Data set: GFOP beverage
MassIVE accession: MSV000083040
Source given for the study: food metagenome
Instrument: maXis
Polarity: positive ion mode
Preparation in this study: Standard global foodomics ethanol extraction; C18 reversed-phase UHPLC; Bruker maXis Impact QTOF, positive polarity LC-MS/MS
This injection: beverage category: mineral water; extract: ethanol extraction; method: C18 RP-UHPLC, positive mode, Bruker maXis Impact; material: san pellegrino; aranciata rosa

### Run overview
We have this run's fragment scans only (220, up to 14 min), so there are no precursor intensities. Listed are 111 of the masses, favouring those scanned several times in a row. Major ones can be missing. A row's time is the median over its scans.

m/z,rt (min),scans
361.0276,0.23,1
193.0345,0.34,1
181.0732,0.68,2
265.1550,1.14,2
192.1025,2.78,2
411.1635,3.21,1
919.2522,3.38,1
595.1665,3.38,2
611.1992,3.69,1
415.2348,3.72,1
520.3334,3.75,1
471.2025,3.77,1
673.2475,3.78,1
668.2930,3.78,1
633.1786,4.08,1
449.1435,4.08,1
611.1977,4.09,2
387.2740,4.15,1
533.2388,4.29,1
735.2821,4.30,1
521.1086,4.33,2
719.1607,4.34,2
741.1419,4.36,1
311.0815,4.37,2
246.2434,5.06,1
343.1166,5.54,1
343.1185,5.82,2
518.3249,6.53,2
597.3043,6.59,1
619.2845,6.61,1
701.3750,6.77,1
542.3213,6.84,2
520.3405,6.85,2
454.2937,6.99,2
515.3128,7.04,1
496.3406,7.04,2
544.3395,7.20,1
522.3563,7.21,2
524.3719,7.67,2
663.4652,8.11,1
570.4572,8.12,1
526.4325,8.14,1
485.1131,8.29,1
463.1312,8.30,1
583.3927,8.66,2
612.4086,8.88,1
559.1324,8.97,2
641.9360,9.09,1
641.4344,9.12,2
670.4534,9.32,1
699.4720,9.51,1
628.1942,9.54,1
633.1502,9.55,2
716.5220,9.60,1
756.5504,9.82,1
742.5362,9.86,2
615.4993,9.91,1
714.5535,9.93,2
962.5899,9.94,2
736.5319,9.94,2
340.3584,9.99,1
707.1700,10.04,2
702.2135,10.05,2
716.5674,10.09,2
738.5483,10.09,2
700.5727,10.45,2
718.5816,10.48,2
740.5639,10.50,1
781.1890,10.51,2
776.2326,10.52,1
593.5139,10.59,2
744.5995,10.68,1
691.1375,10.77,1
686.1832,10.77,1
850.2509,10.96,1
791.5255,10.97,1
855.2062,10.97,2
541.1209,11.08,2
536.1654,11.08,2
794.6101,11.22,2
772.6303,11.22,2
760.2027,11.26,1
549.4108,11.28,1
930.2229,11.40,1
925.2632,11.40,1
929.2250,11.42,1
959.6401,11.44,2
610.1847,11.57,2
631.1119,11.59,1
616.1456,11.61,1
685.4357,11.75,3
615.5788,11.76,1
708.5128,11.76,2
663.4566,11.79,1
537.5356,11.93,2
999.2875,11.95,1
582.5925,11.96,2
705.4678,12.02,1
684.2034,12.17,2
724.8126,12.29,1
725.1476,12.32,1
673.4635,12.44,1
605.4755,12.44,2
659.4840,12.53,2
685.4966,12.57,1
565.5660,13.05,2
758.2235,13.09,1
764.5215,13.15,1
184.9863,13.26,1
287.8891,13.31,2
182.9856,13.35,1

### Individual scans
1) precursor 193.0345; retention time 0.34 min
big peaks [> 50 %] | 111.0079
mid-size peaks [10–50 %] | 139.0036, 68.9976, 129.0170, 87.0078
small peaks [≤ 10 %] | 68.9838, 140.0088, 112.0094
Level 2: Citric acid | C6H8O7 | [M+H]+ | O=C(O)CC(O)(CC(=O)O)C(=O)O.
Peak assignments:
- 68.9976: C3HO2+
- 87.0078: C3H3O3+
- 111.0079: C5H3O3+

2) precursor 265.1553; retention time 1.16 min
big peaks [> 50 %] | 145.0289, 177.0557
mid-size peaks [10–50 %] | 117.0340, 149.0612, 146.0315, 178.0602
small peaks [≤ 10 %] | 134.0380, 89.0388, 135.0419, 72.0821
[M+H]+ of Feruloylputrescine (C14H20N2O3); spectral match. COc1cc(C=CC(=O)NCCCCN)ccc1O.
Peak assignments:
- 89.0388: C7H5+
- 117.0340: C8H5O+
- 145.0289: C9H5O2+
- 177.0557: C10H9O3+ feruloyl acylium

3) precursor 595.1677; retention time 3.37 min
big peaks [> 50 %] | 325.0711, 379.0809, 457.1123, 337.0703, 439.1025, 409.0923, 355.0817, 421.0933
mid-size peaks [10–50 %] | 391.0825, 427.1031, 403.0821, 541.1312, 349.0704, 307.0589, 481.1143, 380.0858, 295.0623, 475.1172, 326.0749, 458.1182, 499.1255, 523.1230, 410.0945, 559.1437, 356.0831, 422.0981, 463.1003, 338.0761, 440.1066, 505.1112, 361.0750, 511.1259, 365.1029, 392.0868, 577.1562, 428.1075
Putatively Vicenin 2 (C27H30O15, [M+H]+): O=c1cc(-c2ccc(O)cc2)oc2c(C3OC(CO)C(O)C(O)C3O)c(O)c(C3OC(CO)C(O)C(O)C3O)c(O)c12 The spectrum does not separate it from 5,7-dihydroxy-3-(4-hydroxyphenyl)-6,8-bis[3,4,5-trihydroxy-6-(hydroxymethyl)oxan-2-yl]chromen-4-one (O=c1c(-c2ccc(O)cc2)coc2c(C3OC(CO)C(O)C(O)C3O)c(O)c(C3OC(CO)C(O)C(O)C3O)c(O)c12).
Peak assignments:
- 325.0711: C18H13O6+
- 337.0703: C19H13O6+
- 355.0817: C19H15O7+
- 365.1029: C21H17O6+
- 427.1031: C22H19O9+
- 457.1123: C23H21O10+
- 481.1143: C25H21O10+
- 499.1255: C25H23O11+
- 511.1259: C26H23O11+
- 523.1230: C27H23O11+
- 559.1437: C27H27O13+
- 577.1562: C27H29O14+

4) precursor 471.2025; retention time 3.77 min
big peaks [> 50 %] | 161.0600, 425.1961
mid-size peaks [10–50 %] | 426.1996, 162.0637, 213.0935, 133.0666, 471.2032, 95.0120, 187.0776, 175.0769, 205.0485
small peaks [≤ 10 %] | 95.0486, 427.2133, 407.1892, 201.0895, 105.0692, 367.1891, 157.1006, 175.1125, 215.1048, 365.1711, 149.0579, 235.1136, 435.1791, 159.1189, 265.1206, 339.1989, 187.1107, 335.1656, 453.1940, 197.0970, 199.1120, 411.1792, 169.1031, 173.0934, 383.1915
[M+H]+ of C26H30O8, probably Limonin, CC1(C)OC2CC(=O)OCC23C1CC(=O)C1(C)C3CCC2(C)C(c3ccoc3)OC(=O)C3OC321. A better scan would help confirm this.
Candidates for C26H30O8 [M+H]+, with the chance of each:
- Limonin, CC1(C)OC2CC(=O)OCC23C1CC(=O)C1(C)C3CCC2(C)C(c3ccoc3)OC(=O)C3OC321 (0.76)
- CC1(C)OC2CCC(=O)OC23C1CC(=O)C1(C)C3CCC2(C)C(c3ccoc3)OC(=O)C3OC321 (0.03)
- not listed (0.21)
Peak assignments:
- 95.0120: C5H3O2+
- 95.0486: C6H7O+
- 105.0692: C8H9+
- 157.1006: C12H13+
- 161.0600: C10H9O2+
- 175.1125: C12H15O+
- 197.0970: C14H13O+
- 199.1120: C14H15O+
- 335.1656: C22H23O3+
- 425.1961: C25H29O6+
- 427.2133: C25H31O6+
- 471.2032: C26H31O8+ precursor

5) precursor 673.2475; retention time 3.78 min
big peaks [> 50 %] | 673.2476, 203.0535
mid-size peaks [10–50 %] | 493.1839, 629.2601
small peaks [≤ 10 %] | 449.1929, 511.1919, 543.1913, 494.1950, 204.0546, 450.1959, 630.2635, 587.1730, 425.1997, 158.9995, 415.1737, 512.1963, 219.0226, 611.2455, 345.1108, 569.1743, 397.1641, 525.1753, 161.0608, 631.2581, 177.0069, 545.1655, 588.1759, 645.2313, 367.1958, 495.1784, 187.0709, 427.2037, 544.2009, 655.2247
[M+Na]+ of C32H42O14; a weak lead is CC1(C)OC2CC(=O)OCC23C1CC(=O)C1(C)C3CCC(C)(C(OC2OC(CO)C(O)C(O)C2O)c2ccoc2)C12OC2C(=O)O or something close to it.
Peak assignments:
- 203.0535: C6H12NaO6+
- 345.1108: C20H18NaO4+
- 415.1737: C21H28NaO7+
- 425.1997: C16H34NaO11+
- 449.1929: C25H30NaO6+
- 493.1839: C26H30NaO8+
- 587.1730: C27H32NaO13+
- 611.2455: C31H40NaO11+
- 629.2601: C31H42NaO12+
- 673.2476: C32H42NaO14+ precursor

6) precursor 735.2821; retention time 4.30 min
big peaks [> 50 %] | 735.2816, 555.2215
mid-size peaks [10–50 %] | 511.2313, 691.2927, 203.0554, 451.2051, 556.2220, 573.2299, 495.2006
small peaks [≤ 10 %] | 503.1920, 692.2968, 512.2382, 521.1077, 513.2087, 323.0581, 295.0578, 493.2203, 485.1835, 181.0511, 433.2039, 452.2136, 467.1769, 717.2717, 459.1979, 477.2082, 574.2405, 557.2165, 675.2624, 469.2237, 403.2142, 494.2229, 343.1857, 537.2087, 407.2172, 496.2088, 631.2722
[M+Na]+ of C34H48O16; a weak lead is Nomilinic acid glycoside, CC(=O)OC(CC(=O)O)C1(C)C(C(C)(C)O)CC(=O)C2(C)C1CCC(C)(C(OC1OC(CO)C(O)C(O)C1O)c1ccoc1)C21OC1C(=O)O or something close to it.
Candidates for C34H48O16 [M+Na]+, with the chance of each:
- Nomilinic acid glycoside, CC(=O)OC(CC(=O)O)C1(C)C(C(C)(C)O)CC(=O)C2(C)C1CCC(C)(C(OC1OC(CO)C(O)C(O)C1O)c1ccoc1)C21OC1C(=O)O (0.15)
- not listed (0.85)
Peak assignments:
- 203.0554: C8H11O6+
- 295.0578: C15H12NaO5+
- 323.0581: C9H16NaO11+
- 433.2039: C18H34NaO10+
- 459.1979: C23H32NaO8+
- 467.1769: C19H31O13+
- 469.2237: C27H33O7+
- 493.2203: C27H34NaO7+
- 495.2006: C26H32NaO8+
- 511.2313: C27H36NaO8+
- 512.2382: C27H37NaO8+•
- 513.2087: C26H34NaO9+
- 537.2087: C28H34NaO9+
- 555.2215: C28H36NaO10+
- 573.2299: C28H38NaO11+
- 631.2722: C31H44NaO12+
- 675.2624: C32H44NaO14+
- 691.2927: C33H48NaO14+
- 717.2717: C34H46NaO15+
- 735.2816: C34H48NaO16+ precursor

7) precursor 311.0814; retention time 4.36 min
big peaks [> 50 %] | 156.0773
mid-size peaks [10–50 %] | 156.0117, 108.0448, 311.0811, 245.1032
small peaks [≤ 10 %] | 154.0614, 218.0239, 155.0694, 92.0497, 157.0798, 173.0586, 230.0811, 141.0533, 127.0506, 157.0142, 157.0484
[M+H]+ of C12H14N4O4S, probably Sulfadimethoxine, COc1cc(NS(=O)(=O)c2ccc(N)cc2)nc(OC)n1. Class: Benzene and substituted derivatives.
Candidates for C12H14N4O4S [M+H]+, with the chance of each:
- Sulfadimethoxine, COc1cc(NS(=O)(=O)c2ccc(N)cc2)nc(OC)n1 (0.79)
- sulphamoprine, COc1cc(OC)nc(NS(=O)(=O)c2ccc(N)cc2)n1 (0.09)
- Sulfadoxine, COc1ncnc(NS(=O)(=O)c2ccc(N)cc2)c1OC (0.05)
- not listed (0.07)
Peak assignments:
- 92.0497: C6H6N+ from *c1ccc(N)cc1
- 108.0448: C6H6NO+
- 154.0614: C6H8N3O2+ from *Nc1cc(OC)nc(OC)n1
- 156.0117: C6H6NO2S+ from *S(=O)(=O)c1ccc(N)cc1
- 156.0773: C6H10N3O2+ from *Nc1cc(OC)nc(OC)n1
- 218.0239: C6H8N3O4S+ from *S(=O)(=O)Nc1cc(OC)nc(OC)n1
- 245.1032: C12H13N4O2+
- 311.0811: C12H15N4O4S+ precursor

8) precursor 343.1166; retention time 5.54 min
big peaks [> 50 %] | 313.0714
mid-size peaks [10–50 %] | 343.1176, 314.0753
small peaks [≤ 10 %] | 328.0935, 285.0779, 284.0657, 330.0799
6-Demethoxytangeretin, COc1ccc(-c2cc(=O)c3c(OC)cc(OC)c(OC)c3o2)cc1 or a close isomer (C19H18O6, [M+H]+).
Candidates for C19H18O6 [M+H]+, with the chance of each:
- 6-Demethoxytangeretin, COc1ccc(-c2cc(=O)c3c(OC)cc(OC)c(OC)c3o2)cc1 (0.25)
- Scutellarein tetramethyl ether, COc1ccc(-c2cc(=O)c3c(OC)c(OC)c(OC)cc3o2)cc1 (0.08)
- not listed (0.67)
Peak assignments:
- 313.0714: C17H13O6+
- 343.1176: C19H19O6+ precursor

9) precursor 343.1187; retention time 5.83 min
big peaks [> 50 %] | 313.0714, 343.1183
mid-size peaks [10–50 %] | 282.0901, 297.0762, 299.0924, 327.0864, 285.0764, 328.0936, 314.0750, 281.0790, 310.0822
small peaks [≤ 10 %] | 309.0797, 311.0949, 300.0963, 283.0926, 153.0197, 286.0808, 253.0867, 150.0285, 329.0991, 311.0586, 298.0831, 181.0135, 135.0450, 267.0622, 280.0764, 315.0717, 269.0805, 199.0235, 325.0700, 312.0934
Level 2: Scutellarein tetramethyl ether | C19H18O6 | [M+H]+ | COc1ccc(-c2cc(=O)c3c(OC)c(OC)c(OC)cc3o2)cc1.
Peak assignments:
- 135.0450: C8H7O2+
- 181.0135: C8H5O5+
- 199.0235: C8H7O6+
- 253.0867: C16H13O3+
- 269.0805: C16H13O4+
- 282.0901: C17H14O4+•
- 285.0764: C16H13O5+
- 297.0762: C17H13O5+
- 299.0924: C17H15O5+
- 313.0714: C17H13O6+
- 327.0864: C18H15O6+
- 328.0936: C18H16O6+•
- 343.1183: C19H19O6+ precursor

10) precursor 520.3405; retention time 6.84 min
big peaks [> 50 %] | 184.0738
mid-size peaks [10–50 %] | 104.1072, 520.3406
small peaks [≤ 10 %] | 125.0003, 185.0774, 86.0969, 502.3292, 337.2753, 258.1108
Fragments are those of a lysophosphatidylcholine. Mass fits LPC 18:2, C26H50NO7P, as [M+H]+. Double-bond position and branching are not determined.
Peak assignments:
- 86.0969: C5H12N+
- 104.1072: C5H14NO+
- 125.0003: C2H6O4P+
- 184.0738: C5H15NO4P+
- 502.3292: C26H49NO6P+
- 520.3406: C26H51NO7P+ precursor

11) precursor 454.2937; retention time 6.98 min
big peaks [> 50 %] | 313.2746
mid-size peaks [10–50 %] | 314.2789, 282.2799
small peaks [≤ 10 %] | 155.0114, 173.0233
lysophosphatidylethanolamine; LPE 16:0; C21H44NO7P; [M+H]+.
Peak assignments:
- 155.0114: C3H8O5P+
- 282.2799: C18H36NO+
- 313.2746: C19H37O3+

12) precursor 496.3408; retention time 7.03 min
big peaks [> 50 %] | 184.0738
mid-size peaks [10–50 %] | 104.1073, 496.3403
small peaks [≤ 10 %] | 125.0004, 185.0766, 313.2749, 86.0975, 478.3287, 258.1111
[M+H]+ of LPC 16:0, C24H50NO7P (rule-based lipid annotation).
Peak assignments:
- 104.1073: C5H14NO+
- 125.0004: C2H6O4P+
- 184.0738: C5H15NO4P+
- 313.2749: C19H37O3+
- 496.3403: C24H51NO7P+ precursor

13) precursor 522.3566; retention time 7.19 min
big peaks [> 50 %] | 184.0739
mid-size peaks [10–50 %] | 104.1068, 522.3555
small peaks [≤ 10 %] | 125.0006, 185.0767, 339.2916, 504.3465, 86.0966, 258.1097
[M+H]+ of LPC 18:1, C26H52NO7P (rule-based lipid annotation).
Peak assignments:
- 104.1068: C5H14NO+
- 125.0006: C2H6O4P+
- 184.0739: C5H15NO4P+
- 339.2916: C21H39O3+
- 504.3465: C26H51NO6P+
- 522.3555: C26H53NO7P+ precursor

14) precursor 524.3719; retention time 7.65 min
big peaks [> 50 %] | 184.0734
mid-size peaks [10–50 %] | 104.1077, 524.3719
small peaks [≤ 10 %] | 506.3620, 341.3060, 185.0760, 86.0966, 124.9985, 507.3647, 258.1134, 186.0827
Fragments are those of a lysophosphatidylcholine. Mass fits LPC 18:0, C26H54NO7P, as [M+H]+.
Peak assignments:
- 104.1077: C5H14NO+
- 184.0734: C5H15NO4P+
- 341.3060: C21H41O3+
- 506.3620: C26H53NO6P+
- 524.3719: C26H55NO7P+ precursor

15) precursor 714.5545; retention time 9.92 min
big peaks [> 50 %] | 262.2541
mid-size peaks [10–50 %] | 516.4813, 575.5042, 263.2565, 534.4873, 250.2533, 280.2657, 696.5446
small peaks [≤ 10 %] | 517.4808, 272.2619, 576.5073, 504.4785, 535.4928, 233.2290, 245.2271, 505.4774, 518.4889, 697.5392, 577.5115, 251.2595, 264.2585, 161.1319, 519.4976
Tentatively the lipid HexCer 34:2;O3 (C40H75NO9, [M+H]+). A better scan would help confirm this.
Peak assignments:
- 245.2271: C18H29+
- 250.2533: C17H32N+
- 262.2541: C18H32N+
- 504.4785: C33H62NO2+
- 505.4774: C37H61+
- 534.4873: C34H64NO3+
- 575.5042: C37H67O4+
- 696.5446: C40H74NO8+

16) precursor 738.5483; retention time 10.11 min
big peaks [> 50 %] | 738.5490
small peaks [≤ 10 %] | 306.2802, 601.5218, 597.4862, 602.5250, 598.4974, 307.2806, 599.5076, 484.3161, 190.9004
[M+Na]+ of HexCer 34:1;O3, C40H77NO9. This ion alone may not settle the call.
Peak assignments:
- 306.2802: C20H36NO+
- 598.4974: C39H66O4+•
- 601.5218: C39H69O4+
- 738.5490: C40H77NNaO9+ precursor

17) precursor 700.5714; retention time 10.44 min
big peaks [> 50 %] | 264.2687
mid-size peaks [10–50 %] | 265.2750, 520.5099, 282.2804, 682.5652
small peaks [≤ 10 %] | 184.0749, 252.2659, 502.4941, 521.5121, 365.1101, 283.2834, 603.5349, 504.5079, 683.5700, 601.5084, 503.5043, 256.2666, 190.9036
The fragments point to hexosylceramide: HexCer 18:1;O2/16:0, C40H77NO8, [M+H]+.
Peak assignments:
- 264.2687: C18H34N+
- 282.2804: C18H36NO+
- 520.5099: C34H66NO2+
- 682.5652: C40H76NO7+

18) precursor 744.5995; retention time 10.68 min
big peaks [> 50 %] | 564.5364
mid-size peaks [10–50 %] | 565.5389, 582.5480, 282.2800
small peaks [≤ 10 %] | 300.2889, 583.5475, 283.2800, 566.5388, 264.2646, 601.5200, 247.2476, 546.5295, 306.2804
[M+H]+ of HexCer 36:1;O3, C42H81NO9.
Peak assignments:
- 282.2800: C18H36NO+
- 306.2804: C20H36NO+
- 564.5364: C36H70NO3+
- 582.5480: C36H72NO4+
- 583.5475: C40H71O2+
- 601.5200: C39H69O4+

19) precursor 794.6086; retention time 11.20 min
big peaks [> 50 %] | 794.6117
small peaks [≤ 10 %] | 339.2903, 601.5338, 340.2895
Tentatively the lipid HexCer 38:1;O3 (C44H85NO9, [M+Na]+). This ion alone may not settle the call.
Peak assignments:
- 339.2903: C21H39O3+
- 794.6117: C44H85NNaO9+ precursor

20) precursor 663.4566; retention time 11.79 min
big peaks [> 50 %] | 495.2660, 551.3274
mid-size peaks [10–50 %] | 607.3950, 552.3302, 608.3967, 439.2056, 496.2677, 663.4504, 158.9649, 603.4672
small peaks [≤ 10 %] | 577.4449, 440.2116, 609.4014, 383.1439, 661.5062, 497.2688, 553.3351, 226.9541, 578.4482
Neutral formula C42H63O4P ([M+H]+); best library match Tris(2,4-di-tert-butylphenyl)phosphate, SMILES CC(C)(C)c1ccc(OP(=O)(Oc2ccc(C(C)(C)C)cc2C(C)(C)C)Oc2ccc(C(C)(C)C)cc2C(C)(C)C)c(C(C)(C)C)c1.
Peak assignments:
- 439.2056: C26H32O4P+
- 495.2660: C30H40O4P+
- 551.3274: C34H48O4P+
- 607.3950: C38H56O4P+
- 663.4504: C42H64O4P+ precursor

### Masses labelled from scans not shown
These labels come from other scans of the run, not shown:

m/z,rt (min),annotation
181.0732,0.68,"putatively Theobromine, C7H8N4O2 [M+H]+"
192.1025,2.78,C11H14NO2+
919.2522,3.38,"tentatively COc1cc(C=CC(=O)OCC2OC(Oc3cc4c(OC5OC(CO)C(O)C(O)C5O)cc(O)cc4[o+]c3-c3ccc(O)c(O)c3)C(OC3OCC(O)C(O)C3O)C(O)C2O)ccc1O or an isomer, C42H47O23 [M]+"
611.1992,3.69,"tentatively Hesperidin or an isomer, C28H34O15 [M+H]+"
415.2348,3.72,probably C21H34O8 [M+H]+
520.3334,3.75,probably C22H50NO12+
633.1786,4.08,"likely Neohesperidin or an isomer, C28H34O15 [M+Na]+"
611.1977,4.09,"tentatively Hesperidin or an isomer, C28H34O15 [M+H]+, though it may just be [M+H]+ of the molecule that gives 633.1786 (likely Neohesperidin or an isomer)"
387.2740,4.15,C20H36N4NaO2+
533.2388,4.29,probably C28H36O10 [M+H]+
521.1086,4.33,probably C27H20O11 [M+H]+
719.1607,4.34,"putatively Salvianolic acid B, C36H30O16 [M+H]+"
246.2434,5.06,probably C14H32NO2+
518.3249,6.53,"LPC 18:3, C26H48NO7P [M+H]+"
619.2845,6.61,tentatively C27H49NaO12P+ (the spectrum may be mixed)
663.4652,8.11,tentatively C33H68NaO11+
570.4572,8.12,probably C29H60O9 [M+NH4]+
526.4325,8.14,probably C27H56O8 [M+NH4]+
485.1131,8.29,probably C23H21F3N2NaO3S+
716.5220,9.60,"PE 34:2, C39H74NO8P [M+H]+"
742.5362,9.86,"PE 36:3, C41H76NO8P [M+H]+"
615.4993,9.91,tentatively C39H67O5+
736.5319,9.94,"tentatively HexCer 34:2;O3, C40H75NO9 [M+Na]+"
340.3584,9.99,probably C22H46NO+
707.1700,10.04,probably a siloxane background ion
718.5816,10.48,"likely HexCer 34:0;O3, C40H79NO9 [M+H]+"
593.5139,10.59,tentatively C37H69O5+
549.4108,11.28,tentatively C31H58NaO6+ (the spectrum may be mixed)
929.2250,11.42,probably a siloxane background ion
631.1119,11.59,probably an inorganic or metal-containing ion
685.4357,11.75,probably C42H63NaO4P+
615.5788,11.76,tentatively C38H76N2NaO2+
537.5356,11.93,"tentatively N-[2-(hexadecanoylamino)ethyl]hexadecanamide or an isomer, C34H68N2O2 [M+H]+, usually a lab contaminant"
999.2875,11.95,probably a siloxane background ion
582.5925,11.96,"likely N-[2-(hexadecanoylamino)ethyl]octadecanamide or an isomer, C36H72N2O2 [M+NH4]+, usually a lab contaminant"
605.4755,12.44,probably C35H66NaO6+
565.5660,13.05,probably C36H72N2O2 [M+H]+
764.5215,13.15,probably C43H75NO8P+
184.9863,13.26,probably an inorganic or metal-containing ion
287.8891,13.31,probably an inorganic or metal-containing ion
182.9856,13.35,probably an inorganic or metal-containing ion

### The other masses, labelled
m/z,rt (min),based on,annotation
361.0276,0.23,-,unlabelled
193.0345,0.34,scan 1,"putatively Citric acid, C6H8O7 [M+H]+"
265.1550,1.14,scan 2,"putatively Feruloylputrescine, C14H20N2O3 [M+H]+"
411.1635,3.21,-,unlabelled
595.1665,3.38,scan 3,"putatively Vicenin 2 or an isomer, C27H30O15 [M+H]+"
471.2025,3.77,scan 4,"likely Limonin, C26H30O8 [M+H]+"
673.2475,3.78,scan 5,"tentatively CC1(C)OC2CC(=O)OCC23C1CC(=O)C1(C)C3CCC(C)(C(OC2OC(CO)C(O)C(O)C2O)c2ccoc2)C12OC2C(=O)O or an isomer, C32H42O14 [M+Na]+"
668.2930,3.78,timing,probably [M+NH4]+ of the molecule that gives 673.2475 (C32H42O14)
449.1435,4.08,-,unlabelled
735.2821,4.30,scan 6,"tentatively Nomilinic acid glycoside or an isomer, C34H48O16 [M+Na]+"
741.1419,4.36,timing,probably [M+Na]+ of the molecule that gives 719.1607 (putatively Salvianolic acid B)
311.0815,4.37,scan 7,"likely Sulfadimethoxine, C12H14N4O4S [M+H]+, often an added standard"
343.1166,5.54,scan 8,"6-Demethoxytangeretin or an isomer, C19H18O6 [M+H]+"
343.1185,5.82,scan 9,"putatively Scutellarein tetramethyl ether, C19H18O6 [M+H]+"
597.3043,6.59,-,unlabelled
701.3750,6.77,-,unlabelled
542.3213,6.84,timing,probably [M+Na]+ of the molecule that gives 520.3405 (LPC 18:2)
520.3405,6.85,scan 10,"LPC 18:2, C26H50NO7P [M+H]+"
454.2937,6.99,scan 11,"LPE 16:0, C21H44NO7P [M+H]+"
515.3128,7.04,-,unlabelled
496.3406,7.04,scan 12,"LPC 16:0, C24H50NO7P [M+H]+"
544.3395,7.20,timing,probably [M+Na]+ of the molecule that gives 522.3563 (LPC 18:1)
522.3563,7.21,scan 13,"LPC 18:1, C26H52NO7P [M+H]+"
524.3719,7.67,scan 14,"LPC 18:0, C26H54NO7P [M+H]+"
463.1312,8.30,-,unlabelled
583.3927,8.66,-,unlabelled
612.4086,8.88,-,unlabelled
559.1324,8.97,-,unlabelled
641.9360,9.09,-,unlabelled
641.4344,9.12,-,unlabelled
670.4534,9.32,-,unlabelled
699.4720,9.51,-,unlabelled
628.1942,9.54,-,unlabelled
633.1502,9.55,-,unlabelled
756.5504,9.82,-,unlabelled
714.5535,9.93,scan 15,"tentatively HexCer 34:2;O3, C40H75NO9 [M+H]+"
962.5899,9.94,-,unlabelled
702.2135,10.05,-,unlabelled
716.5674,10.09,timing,probably [M+H]+ of the molecule that gives 738.5483 (likely HexCer 34:1;O3)
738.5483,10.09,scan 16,"likely HexCer 34:1;O3, C40H77NO9 [M+Na]+"
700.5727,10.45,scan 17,"HexCer 18:1;O2/16:0, C40H77NO8 [M+H]+"
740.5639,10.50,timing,probably [M+Na]+ of the molecule that gives 718.5816 (likely HexCer 34:0;O3)
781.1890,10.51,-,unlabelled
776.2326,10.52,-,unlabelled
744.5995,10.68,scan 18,"HexCer 36:1;O3, C42H81NO9 [M+H]+"
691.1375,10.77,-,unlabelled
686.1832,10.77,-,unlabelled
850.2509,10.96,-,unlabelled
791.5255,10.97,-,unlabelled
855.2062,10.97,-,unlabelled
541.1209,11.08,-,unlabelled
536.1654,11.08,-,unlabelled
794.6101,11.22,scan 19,"tentatively HexCer 38:1;O3, C44H85NO9 [M+Na]+"
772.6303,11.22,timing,probably [M+H]+ of the molecule that gives 794.6101 (tentatively HexCer 38:1;O3)
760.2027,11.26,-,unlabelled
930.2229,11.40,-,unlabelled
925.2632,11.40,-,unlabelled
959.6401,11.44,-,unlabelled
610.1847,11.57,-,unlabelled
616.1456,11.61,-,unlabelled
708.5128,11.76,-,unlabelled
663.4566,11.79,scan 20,"putatively Tris(2,4-di-tert-butylphenyl)phosphate, C42H63O4P [M+H]+, usually a lab contaminant"
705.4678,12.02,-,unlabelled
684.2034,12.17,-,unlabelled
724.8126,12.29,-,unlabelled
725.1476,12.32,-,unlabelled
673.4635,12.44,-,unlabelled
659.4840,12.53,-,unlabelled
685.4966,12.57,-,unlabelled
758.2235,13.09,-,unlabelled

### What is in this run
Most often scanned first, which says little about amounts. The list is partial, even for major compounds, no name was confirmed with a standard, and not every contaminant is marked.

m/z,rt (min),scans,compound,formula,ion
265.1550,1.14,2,putatively Feruloylputrescine,C14H20N2O3,[M+H]+
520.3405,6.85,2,LPC 18:2,C26H50NO7P,[M+H]+
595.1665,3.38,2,putatively Vicenin 2 or an isomer,C27H30O15,[M+H]+
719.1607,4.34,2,putatively Salvianolic acid B,C36H30O16,[M+H]+
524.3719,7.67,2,LPC 18:0,C26H54NO7P,[M+H]+
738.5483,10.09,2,likely HexCer 34:1;O3,C40H77NO9,[M+Na]+
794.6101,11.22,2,tentatively HexCer 38:1;O3,C44H85NO9,[M+Na]+
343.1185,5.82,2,putatively Scutellarein tetramethyl ether,C19H18O6,[M+H]+
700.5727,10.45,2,HexCer 18:1;O2/16:0,C40H77NO8,[M+H]+
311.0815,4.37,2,"likely Sulfadimethoxine, often an added standard",C12H14N4O4S,[M+H]+
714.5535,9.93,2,tentatively HexCer 34:2;O3,C40H75NO9,[M+H]+
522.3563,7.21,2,LPC 18:1,C26H52NO7P,[M+H]+
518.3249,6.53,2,LPC 18:3,C26H48NO7P,[M+H]+
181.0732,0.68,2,putatively Theobromine,C7H8N4O2,[M+H]+
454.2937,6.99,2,LPE 16:0,C21H44NO7P,[M+H]+
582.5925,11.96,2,"likely N-[2-(hexadecanoylamino)ethyl]octadecanamide or an isomer, usually a lab contaminant",C36H72N2O2,[M+NH4]+
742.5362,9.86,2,PE 36:3,C41H76NO8P,[M+H]+
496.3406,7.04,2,LPC 16:0,C24H50NO7P,[M+H]+
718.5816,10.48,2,likely HexCer 34:0;O3,C40H79NO9,[M+H]+
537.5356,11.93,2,"tentatively N-[2-(hexadecanoylamino)ethyl]hexadecanamide or an isomer, usually a lab contaminant",C34H68N2O2,[M+H]+
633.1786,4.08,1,likely Neohesperidin or an isomer,C28H34O15,[M+Na]+
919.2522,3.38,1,tentatively COc1cc(C=CC(=O)OCC2OC(Oc3cc4c(OC5OC(CO)C(O)C(O)C5O)cc(O)cc4[o+]c3-c3ccc(O)c(O)c3)C(OC3OCC(O)C(O)C3O)C(O)C2O)ccc1O or an isomer,C42H47O23,[M]+
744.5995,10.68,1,HexCer 36:1;O3,C42H81NO9,[M+H]+
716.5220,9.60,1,PE 34:2,C39H74NO8P,[M+H]+
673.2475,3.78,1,tentatively CC1(C)OC2CC(=O)OCC23C1CC(=O)C1(C)C3CCC(C)(C(OC2OC(CO)C(O)C(O)C2O)c2ccoc2)C12OC2C(=O)O or an isomer,C32H42O14,[M+Na]+
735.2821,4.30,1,tentatively Nomilinic acid glycoside or an isomer,C34H48O16,[M+Na]+
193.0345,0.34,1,putatively Citric acid,C6H8O7,[M+H]+
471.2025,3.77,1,likely Limonin,C26H30O8,[M+H]+
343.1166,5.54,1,6-Demethoxytangeretin or an isomer,C19H18O6,[M+H]+
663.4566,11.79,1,"putatively Tris(2,4-di-tert-butylphenyl)phosphate, usually a lab contaminant",C42H63O4P,[M+H]+